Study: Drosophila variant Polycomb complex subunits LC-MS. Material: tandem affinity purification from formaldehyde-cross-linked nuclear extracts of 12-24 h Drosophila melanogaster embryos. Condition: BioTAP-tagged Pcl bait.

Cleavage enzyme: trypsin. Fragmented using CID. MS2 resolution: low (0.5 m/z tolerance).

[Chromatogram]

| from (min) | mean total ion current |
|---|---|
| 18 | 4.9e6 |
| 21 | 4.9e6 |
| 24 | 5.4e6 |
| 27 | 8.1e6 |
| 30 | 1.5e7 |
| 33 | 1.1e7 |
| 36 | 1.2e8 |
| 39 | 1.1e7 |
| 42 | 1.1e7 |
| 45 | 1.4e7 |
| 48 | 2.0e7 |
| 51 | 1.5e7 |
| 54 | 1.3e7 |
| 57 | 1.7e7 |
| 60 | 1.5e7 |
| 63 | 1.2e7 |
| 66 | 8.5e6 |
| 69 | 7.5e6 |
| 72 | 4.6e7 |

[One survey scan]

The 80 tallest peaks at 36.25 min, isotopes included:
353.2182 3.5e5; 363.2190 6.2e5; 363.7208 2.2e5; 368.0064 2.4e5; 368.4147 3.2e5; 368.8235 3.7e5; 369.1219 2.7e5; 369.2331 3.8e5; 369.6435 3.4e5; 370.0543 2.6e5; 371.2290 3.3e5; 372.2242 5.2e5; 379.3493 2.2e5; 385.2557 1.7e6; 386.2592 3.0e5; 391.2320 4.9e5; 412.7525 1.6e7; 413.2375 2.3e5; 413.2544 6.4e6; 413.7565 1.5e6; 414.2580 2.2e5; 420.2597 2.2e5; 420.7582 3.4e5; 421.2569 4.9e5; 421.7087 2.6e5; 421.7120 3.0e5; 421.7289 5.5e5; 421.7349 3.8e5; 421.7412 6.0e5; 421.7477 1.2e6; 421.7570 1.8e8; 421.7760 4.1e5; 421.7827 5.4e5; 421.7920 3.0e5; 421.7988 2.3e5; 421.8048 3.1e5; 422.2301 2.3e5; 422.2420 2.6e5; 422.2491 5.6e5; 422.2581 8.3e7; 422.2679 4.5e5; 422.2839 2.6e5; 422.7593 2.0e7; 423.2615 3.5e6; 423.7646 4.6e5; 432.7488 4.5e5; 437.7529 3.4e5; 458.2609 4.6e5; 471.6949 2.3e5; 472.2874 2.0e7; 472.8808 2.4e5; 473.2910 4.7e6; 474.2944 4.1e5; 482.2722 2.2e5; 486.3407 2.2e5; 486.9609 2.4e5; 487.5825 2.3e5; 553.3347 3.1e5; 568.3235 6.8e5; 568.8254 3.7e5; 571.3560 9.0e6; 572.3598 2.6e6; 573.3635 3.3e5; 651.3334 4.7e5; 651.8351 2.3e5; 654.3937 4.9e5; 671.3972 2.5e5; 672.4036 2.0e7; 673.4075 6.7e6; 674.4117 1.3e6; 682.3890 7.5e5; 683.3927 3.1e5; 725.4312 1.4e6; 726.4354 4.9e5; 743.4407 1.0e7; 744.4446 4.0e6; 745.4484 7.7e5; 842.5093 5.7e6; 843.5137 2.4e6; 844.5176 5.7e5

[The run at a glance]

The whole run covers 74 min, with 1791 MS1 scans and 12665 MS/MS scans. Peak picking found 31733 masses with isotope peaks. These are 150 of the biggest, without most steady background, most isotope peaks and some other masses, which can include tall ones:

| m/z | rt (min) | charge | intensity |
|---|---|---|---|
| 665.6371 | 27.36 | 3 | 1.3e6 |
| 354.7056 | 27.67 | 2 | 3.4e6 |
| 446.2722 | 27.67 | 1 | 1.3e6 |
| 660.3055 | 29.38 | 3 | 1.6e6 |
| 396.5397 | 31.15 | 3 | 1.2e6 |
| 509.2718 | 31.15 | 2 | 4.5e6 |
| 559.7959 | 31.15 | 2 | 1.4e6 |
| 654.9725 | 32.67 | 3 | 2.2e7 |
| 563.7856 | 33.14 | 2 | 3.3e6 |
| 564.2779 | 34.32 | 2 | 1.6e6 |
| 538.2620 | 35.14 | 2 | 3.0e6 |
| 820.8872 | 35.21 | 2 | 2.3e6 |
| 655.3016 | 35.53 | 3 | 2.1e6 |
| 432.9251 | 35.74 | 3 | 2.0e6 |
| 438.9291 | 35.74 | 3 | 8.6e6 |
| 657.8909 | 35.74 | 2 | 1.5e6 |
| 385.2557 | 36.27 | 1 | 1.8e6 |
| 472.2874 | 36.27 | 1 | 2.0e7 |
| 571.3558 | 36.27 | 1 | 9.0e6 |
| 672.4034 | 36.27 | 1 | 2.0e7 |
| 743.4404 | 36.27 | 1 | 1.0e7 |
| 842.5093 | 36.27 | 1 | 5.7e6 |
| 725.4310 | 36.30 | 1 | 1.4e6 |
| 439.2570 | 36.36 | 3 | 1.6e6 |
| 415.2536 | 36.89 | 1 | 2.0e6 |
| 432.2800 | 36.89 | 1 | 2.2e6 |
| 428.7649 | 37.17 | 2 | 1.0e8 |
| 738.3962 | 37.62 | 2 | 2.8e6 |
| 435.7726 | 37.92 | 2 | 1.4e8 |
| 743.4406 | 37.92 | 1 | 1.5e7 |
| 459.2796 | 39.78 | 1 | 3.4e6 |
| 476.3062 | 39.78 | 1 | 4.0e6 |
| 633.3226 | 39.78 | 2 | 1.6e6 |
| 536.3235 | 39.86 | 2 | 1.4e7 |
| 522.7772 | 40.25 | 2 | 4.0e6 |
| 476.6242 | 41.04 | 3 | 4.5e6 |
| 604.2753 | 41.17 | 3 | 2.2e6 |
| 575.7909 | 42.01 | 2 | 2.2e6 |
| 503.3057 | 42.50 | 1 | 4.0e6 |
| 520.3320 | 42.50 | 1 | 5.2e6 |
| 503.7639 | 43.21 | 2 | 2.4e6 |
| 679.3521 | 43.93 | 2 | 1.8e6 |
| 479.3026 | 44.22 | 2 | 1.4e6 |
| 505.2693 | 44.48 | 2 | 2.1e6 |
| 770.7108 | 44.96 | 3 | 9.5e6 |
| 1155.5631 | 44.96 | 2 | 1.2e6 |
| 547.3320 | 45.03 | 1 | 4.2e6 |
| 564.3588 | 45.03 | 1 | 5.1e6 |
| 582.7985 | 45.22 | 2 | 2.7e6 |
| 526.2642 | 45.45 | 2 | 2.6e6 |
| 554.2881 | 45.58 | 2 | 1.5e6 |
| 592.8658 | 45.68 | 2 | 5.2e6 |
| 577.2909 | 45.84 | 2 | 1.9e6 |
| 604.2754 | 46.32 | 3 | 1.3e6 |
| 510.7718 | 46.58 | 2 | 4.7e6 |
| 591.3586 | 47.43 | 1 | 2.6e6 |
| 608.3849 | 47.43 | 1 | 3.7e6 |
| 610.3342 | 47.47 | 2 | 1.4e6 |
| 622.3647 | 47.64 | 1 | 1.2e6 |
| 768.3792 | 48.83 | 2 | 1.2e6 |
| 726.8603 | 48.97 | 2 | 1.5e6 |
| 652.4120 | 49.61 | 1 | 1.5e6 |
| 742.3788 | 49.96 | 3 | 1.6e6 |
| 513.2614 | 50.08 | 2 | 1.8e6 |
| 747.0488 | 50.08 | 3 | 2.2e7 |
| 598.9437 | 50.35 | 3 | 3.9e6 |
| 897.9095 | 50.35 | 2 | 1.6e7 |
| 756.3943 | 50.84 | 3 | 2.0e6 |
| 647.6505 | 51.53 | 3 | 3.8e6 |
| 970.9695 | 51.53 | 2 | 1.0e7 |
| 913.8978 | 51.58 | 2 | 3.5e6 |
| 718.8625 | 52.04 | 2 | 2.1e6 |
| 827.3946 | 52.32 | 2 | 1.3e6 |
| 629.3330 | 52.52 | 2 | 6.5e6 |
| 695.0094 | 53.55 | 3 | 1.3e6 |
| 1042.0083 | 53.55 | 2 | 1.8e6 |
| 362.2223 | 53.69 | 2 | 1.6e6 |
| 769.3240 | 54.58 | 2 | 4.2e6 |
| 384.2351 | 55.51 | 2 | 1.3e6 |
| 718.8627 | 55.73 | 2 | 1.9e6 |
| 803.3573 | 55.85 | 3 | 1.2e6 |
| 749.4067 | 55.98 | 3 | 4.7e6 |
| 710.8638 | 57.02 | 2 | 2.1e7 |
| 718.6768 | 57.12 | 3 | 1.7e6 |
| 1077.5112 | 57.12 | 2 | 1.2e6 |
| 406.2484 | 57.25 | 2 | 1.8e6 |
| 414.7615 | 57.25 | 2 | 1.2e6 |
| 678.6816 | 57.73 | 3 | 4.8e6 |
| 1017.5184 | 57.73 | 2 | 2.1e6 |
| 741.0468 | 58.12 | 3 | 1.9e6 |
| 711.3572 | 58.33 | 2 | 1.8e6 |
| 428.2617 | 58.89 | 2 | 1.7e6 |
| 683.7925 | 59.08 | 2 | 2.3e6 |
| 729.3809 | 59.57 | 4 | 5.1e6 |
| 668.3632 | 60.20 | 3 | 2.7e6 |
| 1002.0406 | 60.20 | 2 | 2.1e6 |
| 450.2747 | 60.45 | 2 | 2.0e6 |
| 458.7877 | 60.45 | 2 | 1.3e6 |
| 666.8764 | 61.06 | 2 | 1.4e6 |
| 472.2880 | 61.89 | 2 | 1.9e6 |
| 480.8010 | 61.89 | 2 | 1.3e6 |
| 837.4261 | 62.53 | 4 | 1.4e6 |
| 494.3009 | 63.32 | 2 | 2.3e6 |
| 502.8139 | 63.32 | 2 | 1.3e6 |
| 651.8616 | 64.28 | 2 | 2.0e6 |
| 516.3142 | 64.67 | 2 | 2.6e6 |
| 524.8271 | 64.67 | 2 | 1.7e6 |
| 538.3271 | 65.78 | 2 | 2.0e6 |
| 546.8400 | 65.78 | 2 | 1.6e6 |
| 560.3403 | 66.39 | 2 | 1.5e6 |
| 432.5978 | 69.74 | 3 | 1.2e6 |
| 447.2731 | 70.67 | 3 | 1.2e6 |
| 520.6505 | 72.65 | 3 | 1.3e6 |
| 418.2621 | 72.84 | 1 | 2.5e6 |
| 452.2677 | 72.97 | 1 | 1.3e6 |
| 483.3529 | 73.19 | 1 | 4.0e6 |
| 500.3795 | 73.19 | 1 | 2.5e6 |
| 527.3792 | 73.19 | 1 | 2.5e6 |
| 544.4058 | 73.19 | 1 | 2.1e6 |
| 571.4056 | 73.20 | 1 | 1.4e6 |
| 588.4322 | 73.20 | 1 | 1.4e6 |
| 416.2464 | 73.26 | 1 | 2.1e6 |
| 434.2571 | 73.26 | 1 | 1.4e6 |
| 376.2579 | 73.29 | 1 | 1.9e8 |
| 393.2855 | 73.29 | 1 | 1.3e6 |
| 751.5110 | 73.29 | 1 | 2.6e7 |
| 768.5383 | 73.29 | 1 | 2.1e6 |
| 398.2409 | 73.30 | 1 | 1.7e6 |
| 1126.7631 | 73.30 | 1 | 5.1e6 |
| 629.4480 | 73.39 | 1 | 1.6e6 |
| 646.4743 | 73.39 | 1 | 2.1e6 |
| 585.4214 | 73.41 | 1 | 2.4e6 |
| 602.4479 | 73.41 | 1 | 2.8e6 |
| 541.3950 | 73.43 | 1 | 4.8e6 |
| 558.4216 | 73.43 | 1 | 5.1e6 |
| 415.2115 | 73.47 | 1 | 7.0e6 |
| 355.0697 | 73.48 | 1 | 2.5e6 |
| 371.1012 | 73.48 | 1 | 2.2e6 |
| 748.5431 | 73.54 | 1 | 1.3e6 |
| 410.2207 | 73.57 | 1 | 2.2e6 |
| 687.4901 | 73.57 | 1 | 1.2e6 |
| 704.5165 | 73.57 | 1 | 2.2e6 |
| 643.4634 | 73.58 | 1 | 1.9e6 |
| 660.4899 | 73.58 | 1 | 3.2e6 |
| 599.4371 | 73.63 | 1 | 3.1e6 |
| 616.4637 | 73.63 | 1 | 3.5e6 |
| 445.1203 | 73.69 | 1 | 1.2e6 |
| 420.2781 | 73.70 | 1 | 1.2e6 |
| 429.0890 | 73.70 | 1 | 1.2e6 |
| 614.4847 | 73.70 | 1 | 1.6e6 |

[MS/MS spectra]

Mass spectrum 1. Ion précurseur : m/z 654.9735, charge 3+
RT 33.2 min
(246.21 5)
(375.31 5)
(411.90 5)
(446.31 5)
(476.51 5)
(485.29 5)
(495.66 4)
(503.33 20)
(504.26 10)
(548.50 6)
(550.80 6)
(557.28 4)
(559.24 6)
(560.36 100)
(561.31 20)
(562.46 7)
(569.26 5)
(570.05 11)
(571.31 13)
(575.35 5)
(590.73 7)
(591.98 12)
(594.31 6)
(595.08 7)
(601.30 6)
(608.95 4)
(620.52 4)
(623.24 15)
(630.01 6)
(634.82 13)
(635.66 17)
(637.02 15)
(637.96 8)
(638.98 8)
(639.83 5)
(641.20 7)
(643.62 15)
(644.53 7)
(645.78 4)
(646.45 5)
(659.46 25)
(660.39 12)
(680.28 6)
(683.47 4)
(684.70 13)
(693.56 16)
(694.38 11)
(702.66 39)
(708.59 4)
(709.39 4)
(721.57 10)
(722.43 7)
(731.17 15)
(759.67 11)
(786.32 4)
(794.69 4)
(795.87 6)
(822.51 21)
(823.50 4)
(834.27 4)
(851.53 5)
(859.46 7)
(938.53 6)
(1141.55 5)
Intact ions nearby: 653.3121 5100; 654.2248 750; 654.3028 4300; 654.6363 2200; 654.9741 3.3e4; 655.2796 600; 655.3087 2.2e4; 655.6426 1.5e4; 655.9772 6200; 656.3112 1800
Candidates, best first:
#1 NAHSATTWSGQYVGGAEAR (0.99)
Identified fragments:
- y6, 560.36
- b13²⁺, 702.66
- y7, 659.46
- y8, 822.51
- y6 iso1, 561.31
- y5, 503.33
- b13-H2O²⁺, 693.56
- b14²⁺, 731.17
- b11²⁺, 571.31
- y7 iso1, 660.39
- b15²⁺, 759.67
- b17²⁺, 859.46
- b9-H2O, 938.53
- y5-H2O, 485.29
- y2, 246.21
- y3, 375.31
- b11, 1141.55
- y4, 446.31
- y8 iso1, 823.50
- b7, 683.47

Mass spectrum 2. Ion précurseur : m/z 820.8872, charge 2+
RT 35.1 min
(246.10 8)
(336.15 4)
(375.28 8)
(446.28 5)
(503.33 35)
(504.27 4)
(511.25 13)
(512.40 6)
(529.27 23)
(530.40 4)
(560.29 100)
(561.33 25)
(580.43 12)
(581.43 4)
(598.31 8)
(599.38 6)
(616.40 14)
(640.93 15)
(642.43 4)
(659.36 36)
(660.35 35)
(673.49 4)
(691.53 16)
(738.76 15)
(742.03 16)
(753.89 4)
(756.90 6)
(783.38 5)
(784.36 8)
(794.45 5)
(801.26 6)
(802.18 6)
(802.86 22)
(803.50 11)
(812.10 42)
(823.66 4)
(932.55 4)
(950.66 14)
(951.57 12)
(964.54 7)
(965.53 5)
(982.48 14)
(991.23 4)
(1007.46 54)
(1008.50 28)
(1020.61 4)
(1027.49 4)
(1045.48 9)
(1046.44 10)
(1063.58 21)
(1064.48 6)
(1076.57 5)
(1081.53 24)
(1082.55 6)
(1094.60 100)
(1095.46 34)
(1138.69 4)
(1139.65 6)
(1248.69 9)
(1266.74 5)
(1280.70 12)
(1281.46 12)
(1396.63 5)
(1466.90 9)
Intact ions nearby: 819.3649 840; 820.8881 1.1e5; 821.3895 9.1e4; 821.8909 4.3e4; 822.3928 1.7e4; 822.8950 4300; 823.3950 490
Compared with scan 1, this peptide measures about 322.14 Da lighter. Shared peaks include scan 1's y2, y3, y4, y5, y6 and y7.
Candidates, best first:
#1 SATTWSGQYVGGAEAR (0.99)
Identified fragments:
- y11, 1094.60
- y6, 560.29
- y10, 1007.46
- p-H2O²⁺, 812.10
- y7, 659.36
- y5, 503.33
- y11 iso1, 1095.46
- y10 iso1, 1008.50
- y6 iso1, 561.33
- b10, 1081.53
- b5-H2O, 529.27
- b10-H2O, 1063.58
- y13²⁺ or b7, 691.53
- y14²⁺, 742.03
- y12²⁺, 640.93
- y9, 950.66
- b6-H2O, 616.40
- b9, 982.48
- y12, 1280.70
- b15, 1466.90
- b13-H2O, 1248.69
- y3, 375.28
- y2, 246.10
- b9-H2O, 964.54
- b10 iso1, 1082.55
- b13, 1266.74
- y4, 446.28
- y11-H2O, 1076.57
- b5-H2O iso1, 530.40
- b11, 1138.69
- y7-NH3, 642.43
- b7-H2O, 673.49
- y9-H2O, 932.55

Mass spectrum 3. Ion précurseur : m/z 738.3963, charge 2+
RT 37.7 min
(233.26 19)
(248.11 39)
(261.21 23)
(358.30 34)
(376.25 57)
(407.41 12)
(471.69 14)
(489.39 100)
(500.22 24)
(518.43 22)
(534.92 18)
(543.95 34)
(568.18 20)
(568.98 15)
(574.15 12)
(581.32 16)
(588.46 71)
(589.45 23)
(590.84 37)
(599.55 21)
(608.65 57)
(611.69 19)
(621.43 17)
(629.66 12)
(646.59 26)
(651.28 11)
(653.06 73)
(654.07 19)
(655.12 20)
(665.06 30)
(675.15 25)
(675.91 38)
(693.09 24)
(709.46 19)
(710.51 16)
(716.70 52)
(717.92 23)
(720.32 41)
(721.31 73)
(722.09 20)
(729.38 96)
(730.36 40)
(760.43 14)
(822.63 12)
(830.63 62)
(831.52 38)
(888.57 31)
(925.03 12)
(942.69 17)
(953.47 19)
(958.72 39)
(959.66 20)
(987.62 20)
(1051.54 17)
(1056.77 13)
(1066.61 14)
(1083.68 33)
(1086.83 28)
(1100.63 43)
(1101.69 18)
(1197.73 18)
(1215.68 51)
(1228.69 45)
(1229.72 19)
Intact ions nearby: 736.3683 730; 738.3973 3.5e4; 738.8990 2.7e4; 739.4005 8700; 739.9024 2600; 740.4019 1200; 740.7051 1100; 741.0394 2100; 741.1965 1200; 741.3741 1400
Candidates, best first:
#1 FLEQQNQVLQTK (0.99)
Identified fragments:
- y4, 489.39
- p-H2O²⁺, 729.38
- y5, 588.46
- y7, 830.63
- y10²⁺, 608.65
- y3, 376.25
- y6, 716.70
- y10, 1215.68
- b10, 1228.69
- b9, 1100.63
- y8, 958.72
- y2, 248.11
- y7 iso1, 831.52
- y9²⁺, 543.95
- b7, 888.57
- y11²⁺, 665.06
- y9, 1086.83
- b5, 646.59
- b4-H2O, 500.22
- y5 iso1, 589.45
- b2, 261.21
- b4, 518.43
- b8, 987.62
- y8 iso1, 959.66
- a2, 233.26
- b10 iso1, 1229.72
- y10-H2O, 1197.73
- b9 iso1, 1101.69
- b6, 760.43

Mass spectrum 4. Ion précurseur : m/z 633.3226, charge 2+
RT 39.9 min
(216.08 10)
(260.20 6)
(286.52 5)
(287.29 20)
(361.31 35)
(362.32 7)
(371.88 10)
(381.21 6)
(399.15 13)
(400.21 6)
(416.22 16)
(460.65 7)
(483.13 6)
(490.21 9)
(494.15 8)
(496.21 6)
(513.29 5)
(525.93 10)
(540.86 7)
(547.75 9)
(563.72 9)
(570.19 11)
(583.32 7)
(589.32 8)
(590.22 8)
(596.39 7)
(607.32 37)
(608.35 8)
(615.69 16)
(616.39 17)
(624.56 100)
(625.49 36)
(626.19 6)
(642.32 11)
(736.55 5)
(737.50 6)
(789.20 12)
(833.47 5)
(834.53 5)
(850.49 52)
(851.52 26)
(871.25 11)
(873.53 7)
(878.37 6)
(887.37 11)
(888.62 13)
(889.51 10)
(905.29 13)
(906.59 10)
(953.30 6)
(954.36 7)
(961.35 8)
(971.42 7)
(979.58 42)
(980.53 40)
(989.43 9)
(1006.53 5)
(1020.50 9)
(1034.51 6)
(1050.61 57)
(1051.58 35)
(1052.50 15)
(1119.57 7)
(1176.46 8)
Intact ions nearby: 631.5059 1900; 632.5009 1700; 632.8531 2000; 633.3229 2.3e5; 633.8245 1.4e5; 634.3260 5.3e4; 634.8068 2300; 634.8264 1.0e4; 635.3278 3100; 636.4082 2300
Candidates, best first:
#1 TNAENEFVTIK (0.99)
Identified fragments:
- p-H2O²⁺, 624.56
- y9, 1050.61
- y7, 850.49
- y8, 979.58
- y5, 607.32
- y3, 361.31
- y9 iso1, 1051.58
- y7 iso1, 851.52
- b3, 287.29
- b4, 416.22
- b4-NH3, 399.15
- b6-NH3, 642.32
- b8-H2O, 887.37
- b2, 216.08
- y9²⁺, 525.93
- b9-NH3, 989.43
- y8²⁺, 490.21
- y5-H2O, 589.32
- y5 iso1, 608.35
- b10, 1119.57
- y3 iso1, 362.32
- y2, 260.20
- b5-NH3, 513.29
- y7-NH3, 833.47
- b9, 1006.53
- y6, 736.55

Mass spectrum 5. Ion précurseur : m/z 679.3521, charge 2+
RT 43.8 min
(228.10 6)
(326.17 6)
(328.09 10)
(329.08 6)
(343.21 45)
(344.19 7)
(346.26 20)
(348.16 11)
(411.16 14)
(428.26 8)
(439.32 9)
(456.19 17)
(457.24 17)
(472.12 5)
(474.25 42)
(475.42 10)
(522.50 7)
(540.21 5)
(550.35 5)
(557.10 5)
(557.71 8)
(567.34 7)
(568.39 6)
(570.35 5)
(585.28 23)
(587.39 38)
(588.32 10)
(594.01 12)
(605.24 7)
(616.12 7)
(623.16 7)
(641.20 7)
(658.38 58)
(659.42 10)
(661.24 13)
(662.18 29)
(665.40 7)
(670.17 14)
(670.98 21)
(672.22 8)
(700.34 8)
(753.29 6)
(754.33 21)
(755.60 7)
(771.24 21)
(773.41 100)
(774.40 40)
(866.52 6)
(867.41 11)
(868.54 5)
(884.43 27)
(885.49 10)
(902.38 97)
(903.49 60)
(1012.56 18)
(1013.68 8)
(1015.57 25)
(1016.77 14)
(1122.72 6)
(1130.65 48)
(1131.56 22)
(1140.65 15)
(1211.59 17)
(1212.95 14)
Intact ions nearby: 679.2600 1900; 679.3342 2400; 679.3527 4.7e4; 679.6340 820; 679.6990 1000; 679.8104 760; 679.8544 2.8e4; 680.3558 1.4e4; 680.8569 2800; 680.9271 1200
Candidates, best first:
#1 LNDLEDALQQAK (0.99)
Identified fragments:
- y7, 773.41
- y8, 902.38
- y8 iso1, 903.49
- y6, 658.38
- y10, 1130.65
- b3, 343.21
- y4, 474.25
- y7 iso1, 774.40
- y5, 587.39
- b8, 884.43
- y9, 1015.57
- b5, 585.28
- y10 iso1, 1131.56
- b7, 771.24
- b7-NH3, 754.33
- y3, 346.26
- b9, 1012.56
- b11, 1211.59
- b4, 456.19
- b10, 1140.65
- p-H2O²⁺, 670.17
- b8-NH3, 867.41
- y4 iso1, 475.42
- y5 iso1, 588.32
- y6 iso1, 659.42
- b8 iso1, 885.49
- b4-NH3, 439.32
- b6, 700.34
- a4, 428.26
- b9 iso1, 1013.68
- b5-H2O, 567.34
- b8-H2O, 866.52
- b3-NH3, 326.17
- b2, 228.10
- b7-H2O, 753.29
- b8-NH3 iso1, 868.54
- y5-NH3, 570.35

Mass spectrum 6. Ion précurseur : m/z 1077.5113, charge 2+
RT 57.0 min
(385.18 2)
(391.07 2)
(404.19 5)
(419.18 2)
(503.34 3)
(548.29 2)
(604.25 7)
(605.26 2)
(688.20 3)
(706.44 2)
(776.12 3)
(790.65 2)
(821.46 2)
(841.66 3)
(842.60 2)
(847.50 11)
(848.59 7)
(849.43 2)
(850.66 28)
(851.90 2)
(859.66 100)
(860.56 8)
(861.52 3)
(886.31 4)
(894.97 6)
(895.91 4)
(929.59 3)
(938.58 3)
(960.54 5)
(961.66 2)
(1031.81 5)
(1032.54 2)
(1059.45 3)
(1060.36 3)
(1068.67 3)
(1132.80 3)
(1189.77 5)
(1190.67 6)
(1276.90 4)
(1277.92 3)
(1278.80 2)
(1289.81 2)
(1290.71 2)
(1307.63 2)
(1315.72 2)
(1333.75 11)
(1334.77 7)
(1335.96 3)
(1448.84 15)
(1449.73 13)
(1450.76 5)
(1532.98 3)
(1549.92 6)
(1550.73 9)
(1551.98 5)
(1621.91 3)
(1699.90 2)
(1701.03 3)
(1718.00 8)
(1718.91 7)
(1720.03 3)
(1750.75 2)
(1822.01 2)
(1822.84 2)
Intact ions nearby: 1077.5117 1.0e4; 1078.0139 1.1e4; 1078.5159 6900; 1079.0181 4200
Candidates, best first:
#1 YDSAPATDGSGTALGWTVAWK (0.99)
Identified fragments:
- y17²⁺, 859.66
- y17-H2O²⁺ or a9, 850.66
- y14, 1448.84
- y14 iso1, 1449.73
- y13, 1333.75
- y7, 847.50
- b16, 1550.73
- y17, 1718.00
- y7 iso1, 848.59
- y17 iso1, 1718.91
- y5, 604.25
- y13 iso1, 1334.77
- y18²⁺, 894.97
- y15, 1549.92
- y8, 960.54
- y11, 1189.77
- y9, 1031.81
- y3, 404.19
- y12, 1276.90
- y17-NH3, 1701.03
- p-H2O²⁺, 1068.67
- y10, 1132.80
- y19²⁺, 938.58
- y4, 503.34
- y12 iso1, 1277.92
- b19 iso1, 1822.84
- b8, 821.46
- y6, 790.65
- y8 iso1, 961.66
- b14, 1307.63
- b4-H2O, 419.18
- b19, 1822.01
- y13-H2O, 1315.72
- b7, 706.44
- y17-H2O, 1699.90

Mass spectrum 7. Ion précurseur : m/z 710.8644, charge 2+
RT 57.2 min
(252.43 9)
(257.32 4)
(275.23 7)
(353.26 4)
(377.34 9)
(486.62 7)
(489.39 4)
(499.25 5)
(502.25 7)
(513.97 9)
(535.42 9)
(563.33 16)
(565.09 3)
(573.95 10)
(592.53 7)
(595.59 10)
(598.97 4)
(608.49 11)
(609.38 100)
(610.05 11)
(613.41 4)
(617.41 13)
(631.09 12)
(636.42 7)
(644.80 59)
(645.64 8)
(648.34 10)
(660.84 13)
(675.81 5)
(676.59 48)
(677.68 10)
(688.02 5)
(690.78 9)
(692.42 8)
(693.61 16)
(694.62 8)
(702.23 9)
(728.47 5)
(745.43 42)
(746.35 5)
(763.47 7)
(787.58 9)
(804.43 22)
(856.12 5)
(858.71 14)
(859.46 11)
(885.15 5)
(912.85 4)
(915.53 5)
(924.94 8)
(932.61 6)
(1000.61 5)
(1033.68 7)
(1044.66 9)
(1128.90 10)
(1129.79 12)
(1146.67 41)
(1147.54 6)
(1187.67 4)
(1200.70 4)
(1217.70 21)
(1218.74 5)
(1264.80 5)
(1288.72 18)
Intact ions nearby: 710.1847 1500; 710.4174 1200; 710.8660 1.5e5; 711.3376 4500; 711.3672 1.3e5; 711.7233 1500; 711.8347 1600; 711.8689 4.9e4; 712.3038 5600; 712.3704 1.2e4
Candidates, best first:
#1 YVNWIQQTIAAN (0.99)
Identified fragments:
- b5, 676.59
- y7, 745.43
- b9, 1146.67
- b6, 804.43
- b10, 1217.70
- b11, 1288.72
- b4, 563.33
- y8, 858.71
- y6, 617.41
- a5, 648.34
- b5 iso1, 677.68
- p-H2O²⁺, 702.23
- a4, 535.42
- y9, 1044.66
- b3, 377.34
- b8, 1033.68
- y3, 275.23
- b7, 932.61
- b9 iso1, 1147.54
- b7-NH3, 915.53
- b10 iso1, 1218.74
- y7 iso1, 746.35
- y7-NH3, 728.47
- y5, 489.39
- b10-NH3, 1200.70

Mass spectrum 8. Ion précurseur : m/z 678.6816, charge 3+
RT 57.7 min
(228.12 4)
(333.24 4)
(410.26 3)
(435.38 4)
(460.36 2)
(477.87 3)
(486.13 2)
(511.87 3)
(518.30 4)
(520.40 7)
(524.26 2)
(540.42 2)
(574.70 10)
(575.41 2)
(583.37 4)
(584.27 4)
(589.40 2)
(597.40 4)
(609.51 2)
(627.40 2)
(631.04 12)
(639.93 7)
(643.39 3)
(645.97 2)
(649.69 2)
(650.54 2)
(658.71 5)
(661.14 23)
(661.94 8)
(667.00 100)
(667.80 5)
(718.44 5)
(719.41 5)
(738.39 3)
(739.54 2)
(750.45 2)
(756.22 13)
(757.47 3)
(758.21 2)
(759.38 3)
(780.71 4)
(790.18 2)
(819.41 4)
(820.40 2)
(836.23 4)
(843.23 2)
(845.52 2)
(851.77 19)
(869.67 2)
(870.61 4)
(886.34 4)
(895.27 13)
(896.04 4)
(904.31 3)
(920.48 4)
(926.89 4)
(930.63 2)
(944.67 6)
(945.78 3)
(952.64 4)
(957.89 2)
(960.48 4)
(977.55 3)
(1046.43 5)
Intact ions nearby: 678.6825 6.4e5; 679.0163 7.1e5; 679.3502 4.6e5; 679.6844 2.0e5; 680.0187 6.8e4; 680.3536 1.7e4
Candidates, best first:
#1 INTQWLLTSGTTEANAWK (0.99)
Identified fragments:
- b16²⁺, 851.77
- y16-H2O²⁺, 895.27
- b6, 756.22
- y12-H2O²⁺, 631.04
- y11-H2O²⁺ or y11-NH3²⁺, 574.70
- y12²⁺, 639.93
- y6, 718.44
- y8, 920.48
- y2, 333.24
- y11²⁺, 583.37
- y4, 518.30
- b2, 228.12
- y7, 819.41
- b6-H2O, 738.39
- y9, 977.55
- b5, 643.39
- b7, 869.67
- y5, 589.40
- b6-H2O iso1, 739.54
- y7 iso1, 820.40

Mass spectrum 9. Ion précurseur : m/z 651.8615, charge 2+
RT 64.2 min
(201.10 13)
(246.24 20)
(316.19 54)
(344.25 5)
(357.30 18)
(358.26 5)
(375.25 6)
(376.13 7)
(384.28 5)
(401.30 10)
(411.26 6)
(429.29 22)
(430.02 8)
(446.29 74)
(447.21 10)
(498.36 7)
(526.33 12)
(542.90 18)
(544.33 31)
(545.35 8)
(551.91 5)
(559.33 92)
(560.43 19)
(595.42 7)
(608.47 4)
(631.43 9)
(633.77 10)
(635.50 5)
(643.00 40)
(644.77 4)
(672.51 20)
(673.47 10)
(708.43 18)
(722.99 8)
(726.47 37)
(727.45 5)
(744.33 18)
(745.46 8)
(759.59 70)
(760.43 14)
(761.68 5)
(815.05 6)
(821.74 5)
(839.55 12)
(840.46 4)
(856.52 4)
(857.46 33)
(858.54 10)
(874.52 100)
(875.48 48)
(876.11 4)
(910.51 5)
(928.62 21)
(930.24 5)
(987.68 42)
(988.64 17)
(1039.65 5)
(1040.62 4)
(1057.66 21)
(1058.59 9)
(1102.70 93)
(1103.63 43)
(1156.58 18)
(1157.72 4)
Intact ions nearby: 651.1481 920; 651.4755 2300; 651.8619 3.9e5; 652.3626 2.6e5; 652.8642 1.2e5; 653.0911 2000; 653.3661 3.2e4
Candidates, best first:
#1 SLDLDSIIAEVK (0.99)
Identified fragments:
- y8, 874.52
- y10, 1102.70
- y5, 559.33
- y4, 446.29
- y7, 759.59
- b3, 316.19
- y8 iso1, 875.48
- y10 iso1, 1103.63
- y9, 987.68
- p-H2O²⁺, 643.00
- b7-H2O, 726.47
- b8, 857.46
- b5, 544.33
- b4, 429.29
- b9, 928.62
- b10, 1057.66
- y6, 672.51
- y2, 246.24
- y5 iso1, 560.43
- b7, 744.33
- b11, 1156.58
- y3-H2O, 357.30
- y10-H2O²⁺, 542.90
- y9 iso1, 988.64
- y7 iso1, 760.43
- b2, 201.10
- b5-H2O, 526.33
- b8-H2O, 839.55
- a4, 401.30
- y6 iso1, 673.47
- y4 iso1, 447.21
- b8 iso1, 858.54
- b6, 631.43
- b10 iso1, 1058.59
- b5 iso1, 545.35
- b7 iso1, 745.46
- b4-H2O, 411.26
- y3, 375.25
- y10²⁺, 551.91
- b10-H2O, 1039.65
- b9-H2O, 910.51
- y11²⁺, 608.47
- b8-H2O iso1, 840.46
- b11 iso1, 1157.72
- y8-H2O, 856.52

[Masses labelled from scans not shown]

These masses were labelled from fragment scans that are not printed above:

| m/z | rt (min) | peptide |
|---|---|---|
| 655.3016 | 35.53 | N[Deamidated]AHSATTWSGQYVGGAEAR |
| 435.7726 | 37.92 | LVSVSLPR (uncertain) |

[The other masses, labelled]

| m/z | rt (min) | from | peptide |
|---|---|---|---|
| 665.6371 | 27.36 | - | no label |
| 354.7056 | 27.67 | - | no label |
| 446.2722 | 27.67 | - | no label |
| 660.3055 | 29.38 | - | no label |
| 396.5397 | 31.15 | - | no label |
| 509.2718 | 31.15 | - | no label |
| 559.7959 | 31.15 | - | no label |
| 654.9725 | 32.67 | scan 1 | NAHSATTWSGQYVGGAEAR |
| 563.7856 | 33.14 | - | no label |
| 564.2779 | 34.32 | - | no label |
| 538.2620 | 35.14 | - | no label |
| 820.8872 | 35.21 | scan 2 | SATTWSGQYVGGAEAR |
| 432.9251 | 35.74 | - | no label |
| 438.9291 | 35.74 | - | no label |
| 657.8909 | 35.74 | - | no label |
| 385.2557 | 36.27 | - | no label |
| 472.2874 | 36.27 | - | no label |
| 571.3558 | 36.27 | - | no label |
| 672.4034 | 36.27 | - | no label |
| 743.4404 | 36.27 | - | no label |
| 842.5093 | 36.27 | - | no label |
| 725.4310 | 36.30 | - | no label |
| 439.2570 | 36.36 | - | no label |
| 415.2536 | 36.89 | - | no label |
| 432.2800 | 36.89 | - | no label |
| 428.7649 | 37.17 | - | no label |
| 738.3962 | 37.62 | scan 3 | FLEQQNQVLQTK |
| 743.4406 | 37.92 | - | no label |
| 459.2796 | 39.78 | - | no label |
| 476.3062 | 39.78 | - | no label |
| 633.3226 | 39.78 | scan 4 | TNAENEFVTIK |
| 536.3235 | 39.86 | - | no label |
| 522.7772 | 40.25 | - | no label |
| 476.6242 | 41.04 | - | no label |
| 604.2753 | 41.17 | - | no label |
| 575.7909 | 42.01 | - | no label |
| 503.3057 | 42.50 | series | probably an ethoxylated polymer, one of a series 44.026 Da apart in neutral mass |
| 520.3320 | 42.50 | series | probably an ethoxylated polymer, one of a series 44.026 Da apart in neutral mass |
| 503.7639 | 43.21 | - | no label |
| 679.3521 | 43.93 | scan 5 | LNDLEDALQQAK |
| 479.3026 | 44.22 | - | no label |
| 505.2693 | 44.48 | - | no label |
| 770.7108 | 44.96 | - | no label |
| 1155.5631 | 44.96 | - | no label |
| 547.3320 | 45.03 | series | probably an ethoxylated polymer, one of a series 44.026 Da apart in neutral mass |
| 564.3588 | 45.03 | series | probably an ethoxylated polymer, one of a series 44.026 Da apart in neutral mass |
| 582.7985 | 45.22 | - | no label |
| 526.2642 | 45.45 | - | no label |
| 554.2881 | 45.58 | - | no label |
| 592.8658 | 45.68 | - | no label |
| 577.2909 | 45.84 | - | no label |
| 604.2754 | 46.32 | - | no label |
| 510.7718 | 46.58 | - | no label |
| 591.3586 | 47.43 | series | probably an ethoxylated polymer, one of a series 44.026 Da apart in neutral mass |
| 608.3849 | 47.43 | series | probably an ethoxylated polymer, one of a series 44.026 Da apart in neutral mass |
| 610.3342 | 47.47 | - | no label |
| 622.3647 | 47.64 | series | probably an ethoxylated polymer, one of a series 44.026 Da apart in neutral mass |
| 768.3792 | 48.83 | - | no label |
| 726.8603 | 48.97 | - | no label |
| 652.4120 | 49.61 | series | probably an ethoxylated polymer, one of a series 44.026 Da apart in neutral mass |
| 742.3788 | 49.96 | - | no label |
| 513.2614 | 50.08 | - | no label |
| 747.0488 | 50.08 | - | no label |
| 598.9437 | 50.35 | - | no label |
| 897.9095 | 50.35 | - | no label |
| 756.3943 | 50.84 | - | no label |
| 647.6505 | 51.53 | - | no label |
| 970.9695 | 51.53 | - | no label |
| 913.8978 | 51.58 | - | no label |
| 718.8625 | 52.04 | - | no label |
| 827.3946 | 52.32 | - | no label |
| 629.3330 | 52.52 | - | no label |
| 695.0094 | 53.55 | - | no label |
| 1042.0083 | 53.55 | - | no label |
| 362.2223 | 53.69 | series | probably an ethoxylated polymer, one of a series 44.026 Da apart in neutral mass |
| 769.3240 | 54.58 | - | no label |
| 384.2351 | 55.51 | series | probably an ethoxylated polymer, one of a series 44.026 Da apart in neutral mass |
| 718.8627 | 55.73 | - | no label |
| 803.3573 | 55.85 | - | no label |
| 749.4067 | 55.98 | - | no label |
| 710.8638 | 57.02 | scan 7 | YVNWIQQTIAAN |
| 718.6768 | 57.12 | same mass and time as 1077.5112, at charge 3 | YDSAPATDGSGTALGWTVAWK |
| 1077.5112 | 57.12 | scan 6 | YDSAPATDGSGTALGWTVAWK |
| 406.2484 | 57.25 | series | probably an ethoxylated polymer, one of a series 44.026 Da apart in neutral mass |
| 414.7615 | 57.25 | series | probably an ethoxylated polymer, one of a series 44.026 Da apart in neutral mass |
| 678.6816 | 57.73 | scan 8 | INTQWLLTSGTTEANAWK |
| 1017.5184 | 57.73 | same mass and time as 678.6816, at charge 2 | INTQWLLTSGTTEANAWK |
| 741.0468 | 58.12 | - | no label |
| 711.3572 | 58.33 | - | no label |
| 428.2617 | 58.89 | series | probably an ethoxylated polymer, one of a series 44.026 Da apart in neutral mass |
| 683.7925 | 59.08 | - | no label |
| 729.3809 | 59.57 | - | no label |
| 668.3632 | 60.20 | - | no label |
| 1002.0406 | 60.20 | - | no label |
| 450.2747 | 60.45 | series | probably an ethoxylated polymer, one of a series 44.026 Da apart in neutral mass |
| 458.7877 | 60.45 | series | probably an ethoxylated polymer, one of a series 44.026 Da apart in neutral mass |
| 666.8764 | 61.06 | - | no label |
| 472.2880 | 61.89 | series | probably an ethoxylated polymer, one of a series 44.026 Da apart in neutral mass |
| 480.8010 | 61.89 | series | probably an ethoxylated polymer, one of a series 44.026 Da apart in neutral mass |
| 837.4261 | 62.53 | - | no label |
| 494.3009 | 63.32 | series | probably an ethoxylated polymer, one of a series 44.026 Da apart in neutral mass |
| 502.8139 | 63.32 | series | probably an ethoxylated polymer, one of a series 44.026 Da apart in neutral mass |
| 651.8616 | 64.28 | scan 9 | SLDLDSIIAEVK |
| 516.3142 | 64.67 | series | probably an ethoxylated polymer, one of a series 44.026 Da apart in neutral mass |
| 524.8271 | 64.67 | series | probably an ethoxylated polymer, one of a series 44.026 Da apart in neutral mass |
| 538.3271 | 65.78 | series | probably an ethoxylated polymer, one of a series 44.026 Da apart in neutral mass |
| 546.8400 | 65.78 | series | probably an ethoxylated polymer, one of a series 44.026 Da apart in neutral mass |
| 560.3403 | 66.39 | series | probably an ethoxylated polymer, one of a series 44.026 Da apart in neutral mass |
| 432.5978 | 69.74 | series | probably an ethoxylated polymer, one of a series 44.026 Da apart in neutral mass |
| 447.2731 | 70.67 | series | probably an ethoxylated polymer, one of a series 44.026 Da apart in neutral mass |
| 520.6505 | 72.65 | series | probably an ethoxylated polymer, one of a series 44.026 Da apart in neutral mass |
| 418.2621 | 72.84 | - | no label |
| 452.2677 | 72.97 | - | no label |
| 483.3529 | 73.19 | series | probably an ethoxylated polymer, one of a series 44.026 Da apart in neutral mass |
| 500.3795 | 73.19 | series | probably an ethoxylated polymer, one of a series 44.026 Da apart in neutral mass |
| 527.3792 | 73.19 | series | probably an ethoxylated polymer, one of a series 44.026 Da apart in neutral mass |
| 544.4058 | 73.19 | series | probably an ethoxylated polymer, one of a series 44.026 Da apart in neutral mass |
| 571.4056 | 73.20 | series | probably an ethoxylated polymer, one of a series 44.026 Da apart in neutral mass |
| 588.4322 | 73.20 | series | probably an ethoxylated polymer, one of a series 44.026 Da apart in neutral mass |
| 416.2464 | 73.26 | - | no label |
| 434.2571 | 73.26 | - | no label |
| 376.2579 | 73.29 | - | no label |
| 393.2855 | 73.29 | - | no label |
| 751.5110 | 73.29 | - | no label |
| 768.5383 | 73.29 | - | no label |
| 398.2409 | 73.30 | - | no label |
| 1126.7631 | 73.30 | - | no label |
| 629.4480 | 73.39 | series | probably an ethoxylated polymer, one of a series 44.026 Da apart in neutral mass |
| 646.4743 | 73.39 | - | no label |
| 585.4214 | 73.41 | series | probably an ethoxylated polymer, one of a series 44.026 Da apart in neutral mass |
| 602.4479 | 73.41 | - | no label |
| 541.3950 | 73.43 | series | probably an ethoxylated polymer, one of a series 44.026 Da apart in neutral mass |
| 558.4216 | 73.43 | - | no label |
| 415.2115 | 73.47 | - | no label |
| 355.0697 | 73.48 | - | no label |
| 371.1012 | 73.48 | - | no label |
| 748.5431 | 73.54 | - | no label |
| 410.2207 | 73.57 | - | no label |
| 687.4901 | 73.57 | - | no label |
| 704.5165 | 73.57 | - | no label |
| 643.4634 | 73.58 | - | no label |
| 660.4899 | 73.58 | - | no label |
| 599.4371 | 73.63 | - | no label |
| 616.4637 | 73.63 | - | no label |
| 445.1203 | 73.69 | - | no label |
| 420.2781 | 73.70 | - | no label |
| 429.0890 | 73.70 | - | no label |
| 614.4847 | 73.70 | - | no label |